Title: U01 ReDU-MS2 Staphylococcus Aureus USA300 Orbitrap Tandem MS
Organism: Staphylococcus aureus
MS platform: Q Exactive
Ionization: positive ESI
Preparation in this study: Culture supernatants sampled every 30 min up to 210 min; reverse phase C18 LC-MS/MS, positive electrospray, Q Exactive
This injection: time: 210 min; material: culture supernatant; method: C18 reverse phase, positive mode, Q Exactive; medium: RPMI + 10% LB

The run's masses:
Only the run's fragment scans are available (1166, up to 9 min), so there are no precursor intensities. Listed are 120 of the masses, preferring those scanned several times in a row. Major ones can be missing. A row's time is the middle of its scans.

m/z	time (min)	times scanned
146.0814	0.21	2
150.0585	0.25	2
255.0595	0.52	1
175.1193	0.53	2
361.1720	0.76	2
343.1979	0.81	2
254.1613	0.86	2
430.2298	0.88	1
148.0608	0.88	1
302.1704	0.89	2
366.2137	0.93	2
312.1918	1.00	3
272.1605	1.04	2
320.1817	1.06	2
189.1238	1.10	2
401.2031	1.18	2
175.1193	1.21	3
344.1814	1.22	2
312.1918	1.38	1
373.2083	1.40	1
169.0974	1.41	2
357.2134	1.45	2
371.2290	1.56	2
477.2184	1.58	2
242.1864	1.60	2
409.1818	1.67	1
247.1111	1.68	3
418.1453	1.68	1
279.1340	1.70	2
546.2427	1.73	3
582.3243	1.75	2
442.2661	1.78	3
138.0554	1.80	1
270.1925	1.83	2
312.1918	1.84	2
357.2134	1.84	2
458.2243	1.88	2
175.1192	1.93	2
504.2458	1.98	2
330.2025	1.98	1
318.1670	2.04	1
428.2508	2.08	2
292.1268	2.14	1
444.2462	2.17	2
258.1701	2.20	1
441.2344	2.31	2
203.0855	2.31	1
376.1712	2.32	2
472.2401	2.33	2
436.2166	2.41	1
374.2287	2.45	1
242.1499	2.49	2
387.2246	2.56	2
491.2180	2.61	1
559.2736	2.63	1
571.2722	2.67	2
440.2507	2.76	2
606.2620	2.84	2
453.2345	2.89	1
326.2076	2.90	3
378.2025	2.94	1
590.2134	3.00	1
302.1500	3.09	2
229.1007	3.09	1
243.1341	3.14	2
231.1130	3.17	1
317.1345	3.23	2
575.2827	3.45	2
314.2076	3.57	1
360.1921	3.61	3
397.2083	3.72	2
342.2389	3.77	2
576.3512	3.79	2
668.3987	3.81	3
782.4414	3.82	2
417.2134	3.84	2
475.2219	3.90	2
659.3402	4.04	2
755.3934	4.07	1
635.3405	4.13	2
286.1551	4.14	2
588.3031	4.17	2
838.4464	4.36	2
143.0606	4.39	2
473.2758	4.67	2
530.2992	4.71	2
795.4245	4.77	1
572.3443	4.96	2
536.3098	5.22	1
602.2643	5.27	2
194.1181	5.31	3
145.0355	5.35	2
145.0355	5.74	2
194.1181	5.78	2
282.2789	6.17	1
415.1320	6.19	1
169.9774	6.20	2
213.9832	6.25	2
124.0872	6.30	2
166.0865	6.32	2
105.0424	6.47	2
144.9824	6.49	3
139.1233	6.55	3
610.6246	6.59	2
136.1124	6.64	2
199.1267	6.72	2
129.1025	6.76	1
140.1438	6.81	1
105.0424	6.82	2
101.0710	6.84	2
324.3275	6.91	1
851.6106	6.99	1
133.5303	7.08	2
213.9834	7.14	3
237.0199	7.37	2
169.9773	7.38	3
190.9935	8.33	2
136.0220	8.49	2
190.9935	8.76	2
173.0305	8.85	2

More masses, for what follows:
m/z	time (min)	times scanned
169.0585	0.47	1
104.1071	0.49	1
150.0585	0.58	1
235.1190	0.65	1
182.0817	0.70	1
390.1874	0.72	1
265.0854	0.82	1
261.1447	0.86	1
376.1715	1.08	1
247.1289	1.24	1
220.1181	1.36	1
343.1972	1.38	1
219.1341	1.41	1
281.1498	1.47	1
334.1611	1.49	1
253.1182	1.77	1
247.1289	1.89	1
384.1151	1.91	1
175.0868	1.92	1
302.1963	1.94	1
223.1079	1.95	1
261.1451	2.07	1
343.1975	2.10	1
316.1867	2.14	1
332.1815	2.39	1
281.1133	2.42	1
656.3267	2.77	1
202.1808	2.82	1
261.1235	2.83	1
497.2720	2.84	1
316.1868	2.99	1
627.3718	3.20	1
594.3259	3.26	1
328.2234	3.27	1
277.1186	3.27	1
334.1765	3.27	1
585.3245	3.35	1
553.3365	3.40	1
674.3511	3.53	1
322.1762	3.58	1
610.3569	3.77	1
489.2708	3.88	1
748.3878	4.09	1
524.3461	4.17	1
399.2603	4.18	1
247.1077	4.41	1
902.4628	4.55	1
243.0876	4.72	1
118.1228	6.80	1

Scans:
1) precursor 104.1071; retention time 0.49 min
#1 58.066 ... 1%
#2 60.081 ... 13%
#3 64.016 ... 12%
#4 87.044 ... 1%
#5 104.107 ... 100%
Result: [M]+ of C5H14NO; best candidate, uncertain: Choline, C[N+](C)(C)CCO. The call may need more than this one scan.
Chance of each structure for C5H14NO [M]+:
Choline, C[N+](C)(C)CCO, p=57%
not listed, p=43%
Peaks:
58.066 C3H8N+ (C2H6O lost)
60.081 C3H10N+ (C2H4O lost)
104.107 precursor

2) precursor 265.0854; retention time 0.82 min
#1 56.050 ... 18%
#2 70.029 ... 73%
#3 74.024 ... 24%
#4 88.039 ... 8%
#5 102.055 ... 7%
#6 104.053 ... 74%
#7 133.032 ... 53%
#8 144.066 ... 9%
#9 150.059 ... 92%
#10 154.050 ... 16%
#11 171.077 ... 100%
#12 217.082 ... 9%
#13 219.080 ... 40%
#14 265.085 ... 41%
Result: Likely CSCCC(NC(=O)CC(N)C(=O)O)C(=O)O (C9H16N2O5S, [M+H]+).
Chance of each structure for C9H16N2O5S [M+H]+:
CSCCC(NC(=O)CC(N)C(=O)O)C(=O)O, p=79%
not listed, p=21%
Peaks:
56.050 C3H6N+
70.029 C3H4NO+ (C6H13NO4S lost)
74.024 C2H4NO2+ (C7H13NO3S lost)
88.039 C3H6NO2+ (C6H11NO3S lost)
102.055 C4H8NO2+ (C5H9NO3S lost)
104.053 C4H10NS+ (C5H7NO5 lost)
133.032 C5H9O2S+ (C4H8N2O3 lost)
144.066 C6H10NO3+ (C3H7NO2S lost)
150.059 C5H12NO2S+ (C4H5NO3 lost)
154.050 C7H8NO3+
171.077 C7H11N2O3+ (C2H6O2S lost)
217.082 C8H13N2O5+ (CH4S lost)
219.080 C8H15N2O3S+ (CH2O2 lost)
265.085 precursor

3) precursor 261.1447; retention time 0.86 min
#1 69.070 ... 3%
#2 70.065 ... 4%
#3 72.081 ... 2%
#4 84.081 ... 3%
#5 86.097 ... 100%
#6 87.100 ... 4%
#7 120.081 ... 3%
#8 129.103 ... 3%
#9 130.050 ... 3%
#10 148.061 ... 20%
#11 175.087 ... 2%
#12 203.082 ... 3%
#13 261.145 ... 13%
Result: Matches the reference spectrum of Leu-Glu. Formula C11H20N2O5, ion [M+H]+, structure CC(C)CC(N)C(=O)NC(CCC(=O)O)C(=O)O. Regioisomers cannot be ruled out by MS2.
Peaks:
69.070 C5H9+ (C6H12N2O5 lost)
70.065 C4H8N+ (C7H13NO5 lost)
72.081 C4H10N+ (C7H11NO5 lost)
84.081 C5H10N+ (C6H11NO5 lost)
86.097 C5H12N+ (C6H9NO5 lost)
129.103 C6H13N2O+ (C5H8O4 lost)
130.050 C5H8NO3+ (C6H13NO2 lost)
148.061 C5H10NO4+ (C6H11NO lost)
261.145 precursor

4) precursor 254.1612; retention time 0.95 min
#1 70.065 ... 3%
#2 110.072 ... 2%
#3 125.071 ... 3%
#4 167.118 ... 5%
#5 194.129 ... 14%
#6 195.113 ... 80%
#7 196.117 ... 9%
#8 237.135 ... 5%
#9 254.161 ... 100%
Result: [M+H]+ of C11H19N5O2; a weak lead is Verpacamide A, NC(N)=NCCCC1NC(=O)C2CCCN2C1=O or something close to it.
Peaks:
167.118 C9H15N2O+ (C2H5N3O lost)
194.129 C10H16N3O+ (CH4N2O lost)
195.113 C10H15N2O2+ (CH5N3 lost)
237.135 C11H17N4O2+ (NH3 lost)
254.161 precursor

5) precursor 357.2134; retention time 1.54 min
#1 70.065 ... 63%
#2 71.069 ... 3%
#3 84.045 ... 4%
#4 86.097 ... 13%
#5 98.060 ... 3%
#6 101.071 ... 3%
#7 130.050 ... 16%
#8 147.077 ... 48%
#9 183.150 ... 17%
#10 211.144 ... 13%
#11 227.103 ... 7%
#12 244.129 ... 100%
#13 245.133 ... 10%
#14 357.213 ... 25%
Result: [M+H]+ of C16H28N4O5; a weak lead is Ile-Pro-Gln, CCC(C)C(N)C(=O)N1CCCC1C(=O)NC(CCC(N)=O)C(=O)O or something close to it.
Chance of each structure for C16H28N4O5 [M+H]+:
Ile-Pro-Gln, CCC(C)C(N)C(=O)N1CCCC1C(=O)NC(CCC(N)=O)C(=O)O, p=38%
Leu-Pro-Gln, CC(C)CC(N)C(=O)N1CCCC1C(=O)NC(CCC(N)=O)C(=O)O, p=20%
not listed, p=42%
Peaks:
70.065 C4H8N+
86.097 C5H12N+
130.050 C5H8NO3+
147.077 C5H11N2O3+
183.150 C10H19N2O+ (C6H10N2O4 lost)
211.144 C11H19N2O2+ (C5H10N2O3 lost)
227.103 C10H15N2O4+ (C6H14N2O lost)
244.129 C10H18N3O4+ (C6H11NO lost)
357.213 precursor

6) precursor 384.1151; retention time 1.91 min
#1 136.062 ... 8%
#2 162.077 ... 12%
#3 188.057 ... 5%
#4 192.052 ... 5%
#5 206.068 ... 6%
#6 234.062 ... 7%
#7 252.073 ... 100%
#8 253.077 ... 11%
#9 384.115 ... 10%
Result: Putatively S-N6-succinyladenosine (C14H17N5O8, [M+H]+): OC(=O)CC(Nc1ncnc2c1ncn2C1OC(CO)C(O)C1O)C(=O)O.
Peaks:
136.062 C5H6N5+ protonated adenine
162.077 C7H8N5+
188.057 C8H6N5O+ (C6H12O7 lost)
192.052 C7H6N5O2+ (C7H12O6 lost)
206.068 C8H8N5O2+ (C6H10O6 lost)
252.073 C9H10N5O4+ (C5H8O4 lost)
384.115 precursor

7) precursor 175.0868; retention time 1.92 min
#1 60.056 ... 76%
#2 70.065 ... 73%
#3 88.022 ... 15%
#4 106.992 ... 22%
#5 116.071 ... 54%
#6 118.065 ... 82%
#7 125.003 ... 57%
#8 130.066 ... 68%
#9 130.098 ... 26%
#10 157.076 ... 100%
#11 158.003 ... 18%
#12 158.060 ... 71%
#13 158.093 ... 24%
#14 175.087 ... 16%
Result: [M+H]+ of C10H10N2O; best candidate, uncertain: 2-amino-1-(1H-indol-3-yl)ethanone, NCC(=O)c1c[nH]c2ccccc12. This scan alone may not settle the call.
Chance of each structure for C10H10N2O [M+H]+:
2-amino-1-(1H-indol-3-yl)ethanone, NCC(=O)c1c[nH]c2ccccc12, p=59%
not listed, p=41%
Peaks:
70.065 C4H8N+ (C6H3NO lost)
118.065 C8H8N+ (C2H3NO lost)
130.066 C9H8N+ (CH3NO lost)
157.076 C10H9N2+ (H2O lost)
158.060 C10H8NO+ (NH3 lost)
175.087 precursor

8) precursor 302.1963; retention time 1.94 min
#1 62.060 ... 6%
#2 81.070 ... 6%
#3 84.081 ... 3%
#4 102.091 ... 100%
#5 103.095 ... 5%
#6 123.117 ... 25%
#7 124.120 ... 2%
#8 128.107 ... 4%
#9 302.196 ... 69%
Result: [M+H]+ of C15H27NO5; best candidate, uncertain: CC1(C)CC(OC(=O)CCC(=O)O)CC(C)(C)N1CCO.
Chance of each structure for C15H27NO5 [M+H]+:
CC1(C)CC(OC(=O)CCC(=O)O)CC(C)(C)N1CCO, p=66%
CC1(C)CC(O)CC(C)(C)N1CCOC(=O)CCC(=O)O, p=5%
CCON1C(C)(C)CC(OC(=O)CCC(=O)O)CC1(C)C, p=4%
CC(O)N1C(C)(C)CC(OC(=O)CCC(=O)O)CC1(C)C, p=3%
not listed, p=22%
Peaks:
62.060 C2H8NO+
81.070 C6H9+
102.091 C5H12NO+
123.117 C9H15+ (C6H13NO5 lost)
302.196 precursor

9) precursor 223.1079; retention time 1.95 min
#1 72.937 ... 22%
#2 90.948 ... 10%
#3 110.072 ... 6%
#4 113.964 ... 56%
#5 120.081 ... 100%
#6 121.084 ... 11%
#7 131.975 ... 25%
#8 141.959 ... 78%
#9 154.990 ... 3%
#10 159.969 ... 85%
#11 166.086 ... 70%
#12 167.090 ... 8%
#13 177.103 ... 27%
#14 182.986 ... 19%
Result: [M+H]+ of C11H14N2O3; a weak lead is Glycyl-phenylalanine, NCC(=O)NC(Cc1ccccc1)C(=O)O or something close to it. Some main peaks are unassigned, so the spectrum may be mixed.

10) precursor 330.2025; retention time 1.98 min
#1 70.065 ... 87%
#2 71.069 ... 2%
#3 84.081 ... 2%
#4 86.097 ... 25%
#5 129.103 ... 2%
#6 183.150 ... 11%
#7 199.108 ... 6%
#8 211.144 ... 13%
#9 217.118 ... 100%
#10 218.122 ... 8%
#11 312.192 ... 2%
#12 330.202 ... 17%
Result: [M+H]+ of C15H27N3O5; a weak lead is Ile-Pro-Thr, CCC(C)C(N)C(=O)N1CCCC1C(=O)NC(C(=O)O)C(C)O or something close to it. Class: Carboxylic acids and derivatives.
Peaks:
70.065 C4H8N+
86.097 C5H12N+
183.150 C10H19N2O+ (C5H9NO4 lost)
199.108 C9H15N2O3+ (C6H13NO2 lost)
211.144 C11H19N2O2+ (C4H9NO3 lost)
217.118 C9H17N2O4+ (C6H11NO lost)
330.202 precursor

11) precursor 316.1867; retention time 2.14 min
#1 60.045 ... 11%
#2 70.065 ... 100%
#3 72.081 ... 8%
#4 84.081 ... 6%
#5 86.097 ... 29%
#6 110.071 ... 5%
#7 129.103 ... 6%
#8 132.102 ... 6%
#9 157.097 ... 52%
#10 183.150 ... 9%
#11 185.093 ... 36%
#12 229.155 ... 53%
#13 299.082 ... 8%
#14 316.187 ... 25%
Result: [M+H]+ of C14H25N3O5; a weak lead is Ser-Pro-Ile, CCC(C)C(NC(=O)C1CCCN1C(=O)C(N)CO)C(=O)O or something close to it.
Peaks:
60.045 C2H6NO+
70.065 C4H8N+
72.081 C4H10N+
84.081 C5H10N+
86.097 C5H12N+
110.071 C5H8N3+
129.103 C6H13N2O+ (C8H13NO4 lost)
132.102 C6H14NO2+ (C8H12N2O3 lost)
157.097 C7H13N2O2+ (C7H13NO3 lost)
183.150 C10H19N2O+ (C4H7NO4 lost)
185.093 C8H13N2O3+ (C6H13NO2 lost)
229.155 C11H21N2O3+ (C3H5NO2 lost)
316.187 precursor

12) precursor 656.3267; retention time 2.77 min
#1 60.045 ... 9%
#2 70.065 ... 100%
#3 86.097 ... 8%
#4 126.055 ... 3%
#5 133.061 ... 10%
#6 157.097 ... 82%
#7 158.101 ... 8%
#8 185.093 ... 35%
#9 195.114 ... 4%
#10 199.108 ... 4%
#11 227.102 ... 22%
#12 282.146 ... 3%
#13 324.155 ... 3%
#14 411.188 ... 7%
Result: [M+H]+ of C28H45N7O11; a weak lead is CCC(C)C(NC(=O)C(CCC(=O)O)NC(=O)C1CCCN1C(=O)C1CCCN1C(=O)C(N)CO)C(=O)NC(CC(N)=O)C(=O)O or something close to it. Class: Polypeptides.
Chance of each structure for C28H45N7O11 [M+H]+:
CCC(C)C(NC(=O)C(CCC(=O)O)NC(=O)C1CCCN1C(=O)C1CCCN1C(=O)C(N)CO)C(=O)NC(CC(N)=O)C(=O)O, p=18%
CC(C)CC(NC(=O)C(CCC(=O)O)NC(=O)C1CCCN1C(=O)C1CCCN1C(=O)C(N)CO)C(=O)NC(CC(N)=O)C(=O)O (in silico), p=3%
not listed, p=79%
Peaks:
60.045 C2H6NO+
70.065 C4H8N+
86.097 C5H12N+
133.061 C4H9N2O3+
157.097 C7H13N2O2+
185.093 C8H13N2O3+
199.108 C9H15N2O3+
227.102 C10H15N2O4+

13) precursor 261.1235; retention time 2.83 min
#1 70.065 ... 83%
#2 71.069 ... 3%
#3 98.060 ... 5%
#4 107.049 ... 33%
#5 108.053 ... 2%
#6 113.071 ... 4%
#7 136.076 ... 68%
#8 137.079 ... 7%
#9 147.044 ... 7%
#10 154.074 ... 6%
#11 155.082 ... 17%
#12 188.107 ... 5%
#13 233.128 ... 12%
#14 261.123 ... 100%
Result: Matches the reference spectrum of cyclo(tyrosyl-prolyl). Formula C14H16N2O3, ion [M+H]+, structure C1(O)=NC(Cc2ccc(O)cc2)C(=O)N2CCCC12.
Peaks:
70.065 C4H8N+ pyrrolinium (proline/pyrrolidine immonium)
98.060 C5H8NO+ (C9H9NO2 lost)
107.049 C7H7O+ hydroxybenzyl
113.071 C5H9N2O+ (C9H8O2 lost)
136.076 C8H10NO+ tyrosine immonium
147.044 C9H7O2+ (C5H10N2O lost)
155.082 C7H11N2O2+ (C7H6O lost)
188.107 C12H14NO+ (C2H3NO2 lost)
233.128 C13H17N2O2+ (CO lost)
261.123 precursor

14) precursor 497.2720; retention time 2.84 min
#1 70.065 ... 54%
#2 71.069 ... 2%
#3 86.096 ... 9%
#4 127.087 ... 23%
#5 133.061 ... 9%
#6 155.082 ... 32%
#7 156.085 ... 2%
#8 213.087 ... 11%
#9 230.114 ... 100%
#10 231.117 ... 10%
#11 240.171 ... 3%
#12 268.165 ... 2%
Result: [M+H]+ of C22H36N6O7; a weak lead is CCC(C)C(NC(=O)C1CCCN1C(=O)CN)C(=O)N1CCCC1C(=O)NC(CC(N)=O)C(=O)O or something close to it.
Chance of each structure for C22H36N6O7 [M+H]+:
CCC(C)C(NC(=O)C1CCCN1C(=O)CN)C(=O)N1CCCC1C(=O)NC(CC(N)=O)C(=O)O, p=20%
CC(C)CC(NC(=O)C1CCCN1C(=O)CN)C(=O)N1CCCC1C(=O)NC(CC(N)=O)C(=O)O (in silico), p=6%
not listed, p=74%
Peaks:
70.065 C4H8N+
86.096 C5H12N+
127.087 C6H11N2O+
133.061 C4H9N2O3+
155.082 C7H11N2O2+
213.087 C9H13N2O4+
230.114 C9H16N3O4+

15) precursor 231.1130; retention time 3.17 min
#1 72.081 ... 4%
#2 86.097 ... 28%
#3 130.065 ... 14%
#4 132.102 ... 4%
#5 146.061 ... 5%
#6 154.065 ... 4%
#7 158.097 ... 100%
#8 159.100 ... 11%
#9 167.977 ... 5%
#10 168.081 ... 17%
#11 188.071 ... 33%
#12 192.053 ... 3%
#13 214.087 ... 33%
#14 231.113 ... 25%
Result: [M+H]+ of C13H14N2O2. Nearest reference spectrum Tetrahydroharman-3-carboxylic acid, CC1NC(C(=O)O)Cc2c1[nH]c1ccccc21; the fit is partial, so an isomer is as likely.
Peaks:
130.065 C9H8N+ (C4H7NO2 lost)
146.061 C9H8NO+ (C4H7NO lost)
154.065 C11H8N+ (C2H7NO2 lost)
158.097 C11H12N+ (C2H3NO2 lost)
168.081 C12H10N+ (CH5NO2 lost)
188.071 C11H10NO2+ (C2H5N lost)
214.087 C13H12NO2+ (NH3 lost)
231.113 precursor

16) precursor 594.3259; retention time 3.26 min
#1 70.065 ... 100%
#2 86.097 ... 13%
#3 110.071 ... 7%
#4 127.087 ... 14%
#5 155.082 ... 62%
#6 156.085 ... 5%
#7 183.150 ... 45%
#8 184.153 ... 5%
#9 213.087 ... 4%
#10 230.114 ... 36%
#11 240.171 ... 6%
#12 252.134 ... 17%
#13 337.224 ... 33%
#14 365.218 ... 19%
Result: [M+H]+ of C27H43N7O8; a weak lead is CCC(C)C(NC(=O)C1CCCN1C(=O)CNC(=O)C1CCCN1)C(=O)N1CCCC1C(=O)NC(CC(N)=O)C(=O)O or something close to it.
Peaks:
70.065 C4H8N+
86.097 C5H12N+
110.071 C5H8N3+
127.087 C6H11N2O+
155.082 C7H11N2O2+
183.150 C10H19N2O+
213.087 C9H13N2O4+
230.114 C9H16N3O4+
240.171 C12H22N3O2+
252.134 C12H18N3O3+

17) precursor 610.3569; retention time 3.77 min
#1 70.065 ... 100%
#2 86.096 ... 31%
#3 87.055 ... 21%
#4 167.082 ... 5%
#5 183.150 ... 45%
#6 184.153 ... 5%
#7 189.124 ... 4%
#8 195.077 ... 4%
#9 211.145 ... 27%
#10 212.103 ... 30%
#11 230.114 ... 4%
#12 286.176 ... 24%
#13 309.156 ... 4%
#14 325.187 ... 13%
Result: [M+H]+ of C28H47N7O8; a weak lead is CCC(C)C(N)C(=O)N1CCCC1C(=O)NC(CC(N)=O)C(=O)N1CCCC1C(=O)NC(C(=O)NCC(=O)O)C(C)CC or something close to it.
Peaks:
70.065 C4H8N+
86.096 C5H12N+
87.055 C3H7N2O+
167.082 C8H11N2O2+
183.150 C10H19N2O+
189.124 C8H17N2O3+
195.077 C9H11N2O3+
211.145 C11H19N2O2+
212.103 C9H14N3O3+
286.176 C13H24N3O4+
325.187 C15H25N4O4+

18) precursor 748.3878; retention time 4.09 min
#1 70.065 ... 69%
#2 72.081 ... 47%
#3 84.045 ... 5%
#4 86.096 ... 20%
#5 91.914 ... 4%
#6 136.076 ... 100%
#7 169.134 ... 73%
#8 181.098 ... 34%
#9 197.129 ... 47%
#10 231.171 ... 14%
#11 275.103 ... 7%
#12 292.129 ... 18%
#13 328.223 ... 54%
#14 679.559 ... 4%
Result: [M+H]+ of C35H53N7O11; a weak lead is CC(C)CC(NC(=O)C(NC(=O)C1CCCN1C(=O)C(CCC(=O)O)NC(=O)C(CCC(N)=O)NC(=O)C(N)Cc1ccc(O)cc1)C(C)C)C(=O)O or something close to it.
Peaks:
70.065 C4H8N+
72.081 C4H10N+
84.045 C4H6NO+
86.096 C5H12N+
136.076 C8H10NO+
169.134 C9H17N2O+
181.098 C9H13N2O2+
197.129 C10H17N2O2+
231.171 C11H23N2O3+
275.103 C14H15N2O4+
292.129 C14H18N3O4+
328.223 C16H30N3O4+

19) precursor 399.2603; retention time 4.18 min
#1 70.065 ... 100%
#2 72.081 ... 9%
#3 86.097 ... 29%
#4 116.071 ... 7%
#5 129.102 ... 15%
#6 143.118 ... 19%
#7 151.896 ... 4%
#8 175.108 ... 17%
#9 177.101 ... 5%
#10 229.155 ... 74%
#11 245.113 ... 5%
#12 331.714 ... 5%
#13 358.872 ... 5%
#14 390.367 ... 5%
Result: [M+H]+ of C19H34N4O5; a weak lead is CCC(C)C(NC(=O)C1CCCN1C(=O)C(NC(=O)C(C)N)C(C)C)C(=O)O or something close to it.
Chance of each structure for C19H34N4O5 [M+H]+:
CCC(C)C(NC(=O)C1CCCN1C(=O)C(NC(=O)C(C)N)C(C)C)C(=O)O, p=19%
CC(C)CC(NC(=O)C1CCCN1C(=O)C(NC(=O)C(C)N)C(C)C)C(=O)O (in silico), p=3%
not listed, p=78%
Peaks:
70.065 C4H8N+
72.081 C4H10N+
86.097 C5H12N+
116.071 C5H10NO2+
129.102 C6H13N2O+
143.118 C7H15N2O+
175.108 C7H15N2O3+
229.155 C11H21N2O3+ (C8H14N2O2 lost)
245.113 C10H17N2O5+ (C9H18N2 lost)

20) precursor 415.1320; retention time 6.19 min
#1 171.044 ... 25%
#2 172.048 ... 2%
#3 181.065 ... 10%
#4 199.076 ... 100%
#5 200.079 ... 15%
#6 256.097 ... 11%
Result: [M+H]+ of C21H22N2O5S: nafcillin, CCOc1ccc2ccccc2c1C(O)=NC1C(=O)N2C1SC(C)(C)C2C(=O)O. Class: Carboxylic acids and derivatives.
Chance of each structure for C21H22N2O5S [M+H]+:
nafcillin, CCOc1ccc2ccccc2c1C(O)=NC1C(=O)N2C1SC(C)(C)C2C(=O)O, p=96%
not listed, p=4%
Peaks:
256.097 C15H14NO3+ (C6H9NO2S lost)

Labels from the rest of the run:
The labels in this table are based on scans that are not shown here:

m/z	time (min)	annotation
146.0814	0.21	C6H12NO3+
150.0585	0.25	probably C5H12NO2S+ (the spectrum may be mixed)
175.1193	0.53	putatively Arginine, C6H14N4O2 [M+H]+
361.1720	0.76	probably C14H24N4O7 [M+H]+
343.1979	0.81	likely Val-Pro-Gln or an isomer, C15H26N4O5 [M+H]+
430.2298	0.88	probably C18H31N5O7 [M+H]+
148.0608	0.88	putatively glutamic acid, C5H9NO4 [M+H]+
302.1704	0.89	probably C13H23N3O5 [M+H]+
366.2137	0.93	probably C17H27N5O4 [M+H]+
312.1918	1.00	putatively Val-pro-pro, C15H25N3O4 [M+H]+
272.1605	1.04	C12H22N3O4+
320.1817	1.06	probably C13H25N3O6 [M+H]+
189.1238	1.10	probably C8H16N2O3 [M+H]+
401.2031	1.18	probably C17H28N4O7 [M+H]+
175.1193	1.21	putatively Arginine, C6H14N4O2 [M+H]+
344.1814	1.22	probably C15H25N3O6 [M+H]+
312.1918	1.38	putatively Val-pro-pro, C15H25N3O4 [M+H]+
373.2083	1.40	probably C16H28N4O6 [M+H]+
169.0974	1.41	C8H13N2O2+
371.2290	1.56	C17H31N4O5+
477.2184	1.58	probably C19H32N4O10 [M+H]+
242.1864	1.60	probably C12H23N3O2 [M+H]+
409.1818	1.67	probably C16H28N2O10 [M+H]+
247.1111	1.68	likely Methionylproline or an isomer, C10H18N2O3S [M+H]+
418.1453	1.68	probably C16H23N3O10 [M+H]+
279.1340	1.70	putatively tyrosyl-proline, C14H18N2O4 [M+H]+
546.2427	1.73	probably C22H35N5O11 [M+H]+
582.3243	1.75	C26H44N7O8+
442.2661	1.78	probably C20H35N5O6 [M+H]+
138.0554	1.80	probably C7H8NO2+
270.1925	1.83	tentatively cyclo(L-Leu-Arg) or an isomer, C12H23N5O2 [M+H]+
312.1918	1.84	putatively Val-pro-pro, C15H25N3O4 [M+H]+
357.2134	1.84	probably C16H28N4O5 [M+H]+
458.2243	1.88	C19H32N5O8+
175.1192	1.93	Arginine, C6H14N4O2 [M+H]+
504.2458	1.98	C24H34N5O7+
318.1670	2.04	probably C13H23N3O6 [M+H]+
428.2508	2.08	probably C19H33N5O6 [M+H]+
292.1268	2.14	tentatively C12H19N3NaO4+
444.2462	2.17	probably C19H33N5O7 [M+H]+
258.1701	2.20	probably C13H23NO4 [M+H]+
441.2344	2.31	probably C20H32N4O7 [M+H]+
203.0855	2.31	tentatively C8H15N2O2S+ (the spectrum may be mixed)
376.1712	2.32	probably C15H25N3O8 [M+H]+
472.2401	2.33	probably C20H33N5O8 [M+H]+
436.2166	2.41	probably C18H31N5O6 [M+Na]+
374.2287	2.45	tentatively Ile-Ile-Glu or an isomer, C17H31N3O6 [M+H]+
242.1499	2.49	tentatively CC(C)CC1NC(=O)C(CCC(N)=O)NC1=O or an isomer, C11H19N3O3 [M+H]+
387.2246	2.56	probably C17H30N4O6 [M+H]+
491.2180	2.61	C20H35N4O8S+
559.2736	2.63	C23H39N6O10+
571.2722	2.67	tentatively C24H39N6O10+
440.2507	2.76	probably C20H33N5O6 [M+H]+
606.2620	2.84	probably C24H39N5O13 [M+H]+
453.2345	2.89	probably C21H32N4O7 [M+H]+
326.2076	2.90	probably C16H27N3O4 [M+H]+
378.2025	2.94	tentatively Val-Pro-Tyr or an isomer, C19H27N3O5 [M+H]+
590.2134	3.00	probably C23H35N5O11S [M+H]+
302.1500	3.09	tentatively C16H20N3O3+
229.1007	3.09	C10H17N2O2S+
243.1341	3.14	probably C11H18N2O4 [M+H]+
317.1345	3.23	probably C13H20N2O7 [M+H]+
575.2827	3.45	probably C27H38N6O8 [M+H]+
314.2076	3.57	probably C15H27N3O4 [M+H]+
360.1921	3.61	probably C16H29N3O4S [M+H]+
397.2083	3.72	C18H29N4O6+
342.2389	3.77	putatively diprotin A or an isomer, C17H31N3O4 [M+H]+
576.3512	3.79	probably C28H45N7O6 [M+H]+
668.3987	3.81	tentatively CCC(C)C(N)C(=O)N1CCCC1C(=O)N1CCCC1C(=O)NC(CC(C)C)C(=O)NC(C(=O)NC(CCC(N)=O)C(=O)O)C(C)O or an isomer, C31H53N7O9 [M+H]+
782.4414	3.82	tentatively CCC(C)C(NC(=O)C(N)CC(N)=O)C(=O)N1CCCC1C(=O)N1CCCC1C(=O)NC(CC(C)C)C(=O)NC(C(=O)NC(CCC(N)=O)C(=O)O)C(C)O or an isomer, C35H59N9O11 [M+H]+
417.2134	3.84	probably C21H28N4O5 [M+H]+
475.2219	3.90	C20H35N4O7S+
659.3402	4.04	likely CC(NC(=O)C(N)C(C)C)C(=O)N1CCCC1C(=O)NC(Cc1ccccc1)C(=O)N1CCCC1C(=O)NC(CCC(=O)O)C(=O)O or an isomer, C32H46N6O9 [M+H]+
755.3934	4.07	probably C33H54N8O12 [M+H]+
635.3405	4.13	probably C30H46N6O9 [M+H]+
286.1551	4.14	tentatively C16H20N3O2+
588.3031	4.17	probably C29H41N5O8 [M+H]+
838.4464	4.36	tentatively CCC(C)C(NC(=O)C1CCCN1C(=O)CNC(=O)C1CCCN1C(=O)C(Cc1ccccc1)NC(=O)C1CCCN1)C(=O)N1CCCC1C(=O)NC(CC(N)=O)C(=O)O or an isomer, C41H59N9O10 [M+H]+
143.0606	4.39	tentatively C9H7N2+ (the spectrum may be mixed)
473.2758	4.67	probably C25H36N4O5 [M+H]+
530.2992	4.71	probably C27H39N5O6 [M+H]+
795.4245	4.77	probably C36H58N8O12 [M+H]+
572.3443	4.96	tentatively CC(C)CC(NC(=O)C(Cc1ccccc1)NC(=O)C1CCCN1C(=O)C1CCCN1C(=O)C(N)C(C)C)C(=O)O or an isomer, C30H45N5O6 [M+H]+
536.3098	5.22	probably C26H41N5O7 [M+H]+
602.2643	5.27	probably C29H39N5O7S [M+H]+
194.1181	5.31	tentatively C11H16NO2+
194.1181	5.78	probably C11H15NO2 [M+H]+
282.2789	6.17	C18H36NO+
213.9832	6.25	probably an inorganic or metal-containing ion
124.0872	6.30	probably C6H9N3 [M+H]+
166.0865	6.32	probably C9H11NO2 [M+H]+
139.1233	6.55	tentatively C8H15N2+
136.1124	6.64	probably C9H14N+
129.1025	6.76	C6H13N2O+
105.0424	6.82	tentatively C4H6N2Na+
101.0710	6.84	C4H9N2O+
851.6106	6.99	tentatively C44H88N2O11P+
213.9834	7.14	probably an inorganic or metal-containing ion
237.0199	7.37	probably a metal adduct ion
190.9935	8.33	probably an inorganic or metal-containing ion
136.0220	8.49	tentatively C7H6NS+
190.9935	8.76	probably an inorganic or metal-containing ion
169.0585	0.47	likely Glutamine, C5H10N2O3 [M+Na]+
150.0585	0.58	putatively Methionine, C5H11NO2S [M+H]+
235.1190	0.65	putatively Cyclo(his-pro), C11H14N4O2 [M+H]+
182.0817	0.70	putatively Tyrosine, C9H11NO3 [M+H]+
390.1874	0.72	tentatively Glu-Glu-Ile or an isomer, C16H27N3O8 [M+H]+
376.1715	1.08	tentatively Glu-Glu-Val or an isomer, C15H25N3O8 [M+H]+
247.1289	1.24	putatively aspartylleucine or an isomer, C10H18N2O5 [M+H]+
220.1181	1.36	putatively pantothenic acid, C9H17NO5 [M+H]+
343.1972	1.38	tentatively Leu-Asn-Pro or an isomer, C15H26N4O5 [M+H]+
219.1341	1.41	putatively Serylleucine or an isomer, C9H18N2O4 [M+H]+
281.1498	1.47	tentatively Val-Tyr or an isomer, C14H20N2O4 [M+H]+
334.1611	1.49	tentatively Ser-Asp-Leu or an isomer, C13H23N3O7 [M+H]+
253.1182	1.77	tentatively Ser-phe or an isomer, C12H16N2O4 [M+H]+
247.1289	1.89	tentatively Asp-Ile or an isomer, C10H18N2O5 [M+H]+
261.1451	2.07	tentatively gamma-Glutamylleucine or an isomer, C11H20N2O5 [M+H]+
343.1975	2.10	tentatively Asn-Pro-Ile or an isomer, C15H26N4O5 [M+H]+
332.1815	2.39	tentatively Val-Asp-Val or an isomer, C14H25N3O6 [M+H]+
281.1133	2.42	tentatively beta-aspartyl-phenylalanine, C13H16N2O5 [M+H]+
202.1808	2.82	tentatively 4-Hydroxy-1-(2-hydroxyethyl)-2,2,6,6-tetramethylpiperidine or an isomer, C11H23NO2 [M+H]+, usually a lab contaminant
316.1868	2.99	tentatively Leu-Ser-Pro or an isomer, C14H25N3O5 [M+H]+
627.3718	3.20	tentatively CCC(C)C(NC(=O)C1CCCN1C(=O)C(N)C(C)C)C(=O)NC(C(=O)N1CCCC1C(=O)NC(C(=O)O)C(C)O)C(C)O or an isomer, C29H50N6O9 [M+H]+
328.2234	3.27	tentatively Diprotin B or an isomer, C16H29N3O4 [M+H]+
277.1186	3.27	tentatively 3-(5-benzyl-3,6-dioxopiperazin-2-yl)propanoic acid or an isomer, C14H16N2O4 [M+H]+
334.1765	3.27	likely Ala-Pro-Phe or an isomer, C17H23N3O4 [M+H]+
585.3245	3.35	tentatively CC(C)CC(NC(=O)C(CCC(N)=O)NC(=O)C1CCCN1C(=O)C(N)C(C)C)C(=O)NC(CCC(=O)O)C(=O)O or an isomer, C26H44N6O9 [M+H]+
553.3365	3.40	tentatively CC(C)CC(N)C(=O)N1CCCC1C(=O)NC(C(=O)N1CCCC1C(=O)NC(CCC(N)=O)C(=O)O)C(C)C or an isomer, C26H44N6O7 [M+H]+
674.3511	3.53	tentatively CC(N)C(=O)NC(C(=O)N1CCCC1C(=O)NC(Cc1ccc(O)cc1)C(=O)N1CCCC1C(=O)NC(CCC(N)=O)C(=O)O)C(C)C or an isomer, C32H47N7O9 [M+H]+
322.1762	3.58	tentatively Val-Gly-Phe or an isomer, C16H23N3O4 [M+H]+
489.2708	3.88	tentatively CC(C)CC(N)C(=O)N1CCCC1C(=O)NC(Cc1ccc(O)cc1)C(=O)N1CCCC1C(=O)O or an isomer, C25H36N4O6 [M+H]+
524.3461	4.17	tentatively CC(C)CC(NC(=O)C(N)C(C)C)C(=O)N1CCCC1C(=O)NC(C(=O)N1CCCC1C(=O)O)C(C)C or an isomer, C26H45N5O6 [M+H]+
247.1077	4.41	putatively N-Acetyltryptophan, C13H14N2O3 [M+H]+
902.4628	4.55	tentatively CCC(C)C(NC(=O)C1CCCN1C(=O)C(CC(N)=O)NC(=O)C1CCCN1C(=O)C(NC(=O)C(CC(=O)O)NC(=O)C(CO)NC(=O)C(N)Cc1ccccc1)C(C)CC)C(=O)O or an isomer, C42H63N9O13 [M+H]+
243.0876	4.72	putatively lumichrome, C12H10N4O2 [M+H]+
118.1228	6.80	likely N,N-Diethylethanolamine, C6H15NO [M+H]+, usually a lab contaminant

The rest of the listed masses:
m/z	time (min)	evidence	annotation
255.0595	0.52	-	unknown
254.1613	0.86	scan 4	tentatively Verpacamide A or an isomer, C11H19N5O2 [M+H]+
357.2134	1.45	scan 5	tentatively Ile-Pro-Gln or an isomer, C16H28N4O5 [M+H]+
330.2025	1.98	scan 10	tentatively Ile-Pro-Thr or an isomer, C15H27N3O5 [M+H]+
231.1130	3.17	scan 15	tentatively Tetrahydroharman-3-carboxylic acid or an isomer, C13H14N2O2 [M+H]+
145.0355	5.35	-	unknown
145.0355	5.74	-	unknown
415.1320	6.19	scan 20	nafcillin, C21H22N2O5S [M+H]+
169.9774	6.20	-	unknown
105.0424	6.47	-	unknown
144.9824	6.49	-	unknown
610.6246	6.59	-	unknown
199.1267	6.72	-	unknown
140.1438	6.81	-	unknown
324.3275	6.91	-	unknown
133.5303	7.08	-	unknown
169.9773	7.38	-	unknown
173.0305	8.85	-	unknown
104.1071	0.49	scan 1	tentatively Choline, C5H14NO [M]+
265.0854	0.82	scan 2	likely CSCCC(NC(=O)CC(N)C(=O)O)C(=O)O, C9H16N2O5S [M+H]+
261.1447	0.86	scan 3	putatively Leu-Glu or an isomer, C11H20N2O5 [M+H]+
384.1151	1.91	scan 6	putatively S-N6-succinyladenosine, C14H17N5O8 [M+H]+
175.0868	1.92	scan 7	tentatively 2-amino-1-(1H-indol-3-yl)ethanone, C10H10N2O [M+H]+
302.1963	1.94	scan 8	tentatively CC1(C)CC(OC(=O)CCC(=O)O)CC(C)(C)N1CCO, C15H27NO5 [M+H]+, usually a lab contaminant
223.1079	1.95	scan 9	tentatively Glycyl-phenylalanine or an isomer, C11H14N2O3 [M+H]+ (the spectrum may be mixed)
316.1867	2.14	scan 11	tentatively Ser-Pro-Ile or an isomer, C14H25N3O5 [M+H]+
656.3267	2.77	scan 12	tentatively CCC(C)C(NC(=O)C(CCC(=O)O)NC(=O)C1CCCN1C(=O)C1CCCN1C(=O)C(N)CO)C(=O)NC(CC(N)=O)C(=O)O or an isomer, C28H45N7O11 [M+H]+
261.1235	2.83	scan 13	putatively cyclo(tyrosyl-prolyl), C14H16N2O3 [M+H]+
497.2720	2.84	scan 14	tentatively CCC(C)C(NC(=O)C1CCCN1C(=O)CN)C(=O)N1CCCC1C(=O)NC(CC(N)=O)C(=O)O or an isomer, C22H36N6O7 [M+H]+
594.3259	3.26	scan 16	tentatively CCC(C)C(NC(=O)C1CCCN1C(=O)CNC(=O)C1CCCN1)C(=O)N1CCCC1C(=O)NC(CC(N)=O)C(=O)O or an isomer, C27H43N7O8 [M+H]+
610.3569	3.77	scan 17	tentatively CCC(C)C(N)C(=O)N1CCCC1C(=O)NC(CC(N)=O)C(=O)N1CCCC1C(=O)NC(C(=O)NCC(=O)O)C(C)CC or an isomer, C28H47N7O8 [M+H]+
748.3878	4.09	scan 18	tentatively CC(C)CC(NC(=O)C(NC(=O)C1CCCN1C(=O)C(CCC(=O)O)NC(=O)C(CCC(N)=O)NC(=O)C(N)Cc1ccc(O)cc1)C(C)C)C(=O)O or an isomer, C35H53N7O11 [M+H]+
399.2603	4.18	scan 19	tentatively CCC(C)C(NC(=O)C1CCCN1C(=O)C(NC(=O)C(C)N)C(C)C)C(=O)O or an isomer, C19H34N4O5 [M+H]+

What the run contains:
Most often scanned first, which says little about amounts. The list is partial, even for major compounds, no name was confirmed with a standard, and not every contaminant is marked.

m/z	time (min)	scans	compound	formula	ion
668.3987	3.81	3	tentatively CCC(C)C(N)C(=O)N1CCCC1C(=O)N1CCCC1C(=O)NC(CC(C)C)C(=O)NC(C(=O)NC(CCC(N)=O)C(=O)O)C(C)O or an isomer	C31H53N7O9	[M+H]+
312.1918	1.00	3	putatively Val-pro-pro	C15H25N3O4	[M+H]+
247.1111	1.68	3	likely Methionylproline or an isomer	C10H18N2O3S	[M+H]+
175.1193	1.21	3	putatively Arginine	C6H14N4O2	[M+H]+
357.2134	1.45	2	tentatively Ile-Pro-Gln or an isomer	C16H28N4O5	[M+H]+
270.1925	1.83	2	tentatively cyclo(L-Leu-Arg) or an isomer	C12H23N5O2	[M+H]+
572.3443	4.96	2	tentatively CC(C)CC(NC(=O)C(Cc1ccccc1)NC(=O)C1CCCN1C(=O)C1CCCN1C(=O)C(N)C(C)C)C(=O)O or an isomer	C30H45N5O6	[M+H]+
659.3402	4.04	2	likely CC(NC(=O)C(N)C(C)C)C(=O)N1CCCC1C(=O)NC(Cc1ccccc1)C(=O)N1CCCC1C(=O)NC(CCC(=O)O)C(=O)O or an isomer	C32H46N6O9	[M+H]+
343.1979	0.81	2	likely Val-Pro-Gln or an isomer	C15H26N4O5	[M+H]+
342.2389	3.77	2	putatively diprotin A or an isomer	C17H31N3O4	[M+H]+
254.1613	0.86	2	tentatively Verpacamide A or an isomer	C11H19N5O2	[M+H]+
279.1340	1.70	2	putatively tyrosyl-proline	C14H18N2O4	[M+H]+
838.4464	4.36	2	tentatively CCC(C)C(NC(=O)C1CCCN1C(=O)CNC(=O)C1CCCN1C(=O)C(Cc1ccccc1)NC(=O)C1CCCN1)C(=O)N1CCCC1C(=O)NC(CC(N)=O)C(=O)O or an isomer	C41H59N9O10	[M+H]+
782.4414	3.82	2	tentatively CCC(C)C(NC(=O)C(N)CC(N)=O)C(=O)N1CCCC1C(=O)N1CCCC1C(=O)NC(CC(C)C)C(=O)NC(C(=O)NC(CCC(N)=O)C(=O)O)C(C)O or an isomer	C35H59N9O11	[M+H]+
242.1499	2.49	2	tentatively CC(C)CC1NC(=O)C(CCC(N)=O)NC1=O or an isomer	C11H19N3O3	[M+H]+
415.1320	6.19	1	nafcillin	C21H22N2O5S	[M+H]+
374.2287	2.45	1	tentatively Ile-Ile-Glu or an isomer	C17H31N3O6	[M+H]+
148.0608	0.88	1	putatively glutamic acid	C5H9NO4	[M+H]+
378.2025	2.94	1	tentatively Val-Pro-Tyr or an isomer	C19H27N3O5	[M+H]+
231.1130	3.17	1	tentatively Tetrahydroharman-3-carboxylic acid or an isomer	C13H14N2O2	[M+H]+
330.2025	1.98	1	tentatively Ile-Pro-Thr or an isomer	C15H27N3O5	[M+H]+
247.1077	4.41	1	putatively N-Acetyltryptophan	C13H14N2O3	[M+H]+
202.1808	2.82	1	tentatively 4-Hydroxy-1-(2-hydroxyethyl)-2,2,6,6-tetramethylpiperidine or an isomer, usually a lab contaminant	C11H23NO2	[M+H]+
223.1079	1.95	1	tentatively Glycyl-phenylalanine or an isomer (the spectrum may be mixed)	C11H14N2O3	[M+H]+
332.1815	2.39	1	tentatively Val-Asp-Val or an isomer	C14H25N3O6	[M+H]+
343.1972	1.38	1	tentatively Leu-Asn-Pro or an isomer	C15H26N4O5	[M+H]+
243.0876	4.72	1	putatively lumichrome	C12H10N4O2	[M+H]+
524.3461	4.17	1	tentatively CC(C)CC(NC(=O)C(N)C(C)C)C(=O)N1CCCC1C(=O)NC(C(=O)N1CCCC1C(=O)O)C(C)C or an isomer	C26H45N5O6	[M+H]+
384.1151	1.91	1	putatively S-N6-succinyladenosine	C14H17N5O8	[M+H]+
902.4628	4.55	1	tentatively CCC(C)C(NC(=O)C1CCCN1C(=O)C(CC(N)=O)NC(=O)C1CCCN1C(=O)C(NC(=O)C(CC(=O)O)NC(=O)C(CO)NC(=O)C(N)Cc1ccccc1)C(C)CC)C(=O)O or an isomer	C42H63N9O13	[M+H]+
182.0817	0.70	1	putatively Tyrosine	C9H11NO3	[M+H]+
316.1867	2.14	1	tentatively Ser-Pro-Ile or an isomer	C14H25N3O5	[M+H]+
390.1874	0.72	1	tentatively Glu-Glu-Ile or an isomer	C16H27N3O8	[M+H]+
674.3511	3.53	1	tentatively CC(N)C(=O)NC(C(=O)N1CCCC1C(=O)NC(Cc1ccc(O)cc1)C(=O)N1CCCC1C(=O)NC(CCC(N)=O)C(=O)O)C(C)C or an isomer	C32H47N7O9	[M+H]+
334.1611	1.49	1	tentatively Ser-Asp-Leu or an isomer	C13H23N3O7	[M+H]+
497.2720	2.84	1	tentatively CCC(C)C(NC(=O)C1CCCN1C(=O)CN)C(=O)N1CCCC1C(=O)NC(CC(N)=O)C(=O)O or an isomer	C22H36N6O7	[M+H]+
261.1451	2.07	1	tentatively gamma-Glutamylleucine or an isomer	C11H20N2O5	[M+H]+
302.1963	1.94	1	tentatively CC1(C)CC(OC(=O)CCC(=O)O)CC(C)(C)N1CCO, usually a lab contaminant	C15H27NO5	[M+H]+
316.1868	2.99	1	tentatively Leu-Ser-Pro or an isomer	C14H25N3O5	[M+H]+
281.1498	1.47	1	tentatively Val-Tyr or an isomer	C14H20N2O4	[M+H]+
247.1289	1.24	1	putatively aspartylleucine or an isomer	C10H18N2O5	[M+H]+
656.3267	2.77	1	tentatively CCC(C)C(NC(=O)C(CCC(=O)O)NC(=O)C1CCCN1C(=O)C1CCCN1C(=O)C(N)CO)C(=O)NC(CC(N)=O)C(=O)O or an isomer	C28H45N7O11	[M+H]+
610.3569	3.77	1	tentatively CCC(C)C(N)C(=O)N1CCCC1C(=O)NC(CC(N)=O)C(=O)N1CCCC1C(=O)NC(C(=O)NCC(=O)O)C(C)CC or an isomer	C28H47N7O8	[M+H]+
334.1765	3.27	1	likely Ala-Pro-Phe or an isomer	C17H23N3O4	[M+H]+
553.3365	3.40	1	tentatively CC(C)CC(N)C(=O)N1CCCC1C(=O)NC(C(=O)N1CCCC1C(=O)NC(CCC(N)=O)C(=O)O)C(C)C or an isomer	C26H44N6O7	[M+H]+
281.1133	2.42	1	tentatively beta-aspartyl-phenylalanine	C13H16N2O5	[M+H]+
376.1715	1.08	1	tentatively Glu-Glu-Val or an isomer	C15H25N3O8	[M+H]+
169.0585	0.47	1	likely Glutamine	C5H10N2O3	[M+Na]+
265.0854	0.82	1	likely CSCCC(NC(=O)CC(N)C(=O)O)C(=O)O	C9H16N2O5S	[M+H]+
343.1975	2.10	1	tentatively Asn-Pro-Ile or an isomer	C15H26N4O5	[M+H]+
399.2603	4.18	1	tentatively CCC(C)C(NC(=O)C1CCCN1C(=O)C(NC(=O)C(C)N)C(C)C)C(=O)O or an isomer	C19H34N4O5	[M+H]+
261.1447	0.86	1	putatively Leu-Glu or an isomer	C11H20N2O5	[M+H]+
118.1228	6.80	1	likely N,N-Diethylethanolamine, usually a lab contaminant	C6H15NO	[M+H]+
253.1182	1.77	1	tentatively Ser-phe or an isomer	C12H16N2O4	[M+H]+
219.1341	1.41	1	putatively Serylleucine or an isomer	C9H18N2O4	[M+H]+
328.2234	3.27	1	tentatively Diprotin B or an isomer	C16H29N3O4	[M+H]+
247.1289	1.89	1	tentatively Asp-Ile or an isomer	C10H18N2O5	[M+H]+
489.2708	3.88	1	tentatively CC(C)CC(N)C(=O)N1CCCC1C(=O)NC(Cc1ccc(O)cc1)C(=O)N1CCCC1C(=O)O or an isomer	C25H36N4O6	[M+H]+
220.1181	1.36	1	putatively pantothenic acid	C9H17NO5	[M+H]+
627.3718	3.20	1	tentatively CCC(C)C(NC(=O)C1CCCN1C(=O)C(N)C(C)C)C(=O)NC(C(=O)N1CCCC1C(=O)NC(C(=O)O)C(C)O)C(C)O or an isomer	C29H50N6O9	[M+H]+
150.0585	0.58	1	putatively Methionine	C5H11NO2S	[M+H]+
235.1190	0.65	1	putatively Cyclo(his-pro)	C11H14N4O2	[M+H]+
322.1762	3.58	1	tentatively Val-Gly-Phe or an isomer	C16H23N3O4	[M+H]+
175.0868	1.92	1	tentatively 2-amino-1-(1H-indol-3-yl)ethanone	C10H10N2O	[M+H]+
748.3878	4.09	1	tentatively CC(C)CC(NC(=O)C(NC(=O)C1CCCN1C(=O)C(CCC(=O)O)NC(=O)C(CCC(N)=O)NC(=O)C(N)Cc1ccc(O)cc1)C(C)C)C(=O)O or an isomer	C35H53N7O11	[M+H]+
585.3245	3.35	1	tentatively CC(C)CC(NC(=O)C(CCC(N)=O)NC(=O)C1CCCN1C(=O)C(N)C(C)C)C(=O)NC(CCC(=O)O)C(=O)O or an isomer	C26H44N6O9	[M+H]+
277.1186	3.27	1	tentatively 3-(5-benzyl-3,6-dioxopiperazin-2-yl)propanoic acid or an isomer	C14H16N2O4	[M+H]+
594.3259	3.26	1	tentatively CCC(C)C(NC(=O)C1CCCN1C(=O)CNC(=O)C1CCCN1)C(=O)N1CCCC1C(=O)NC(CC(N)=O)C(=O)O or an isomer	C27H43N7O8	[M+H]+
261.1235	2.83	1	putatively cyclo(tyrosyl-prolyl)	C14H16N2O3	[M+H]+
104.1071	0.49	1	tentatively Choline	C5H14NO	[M]+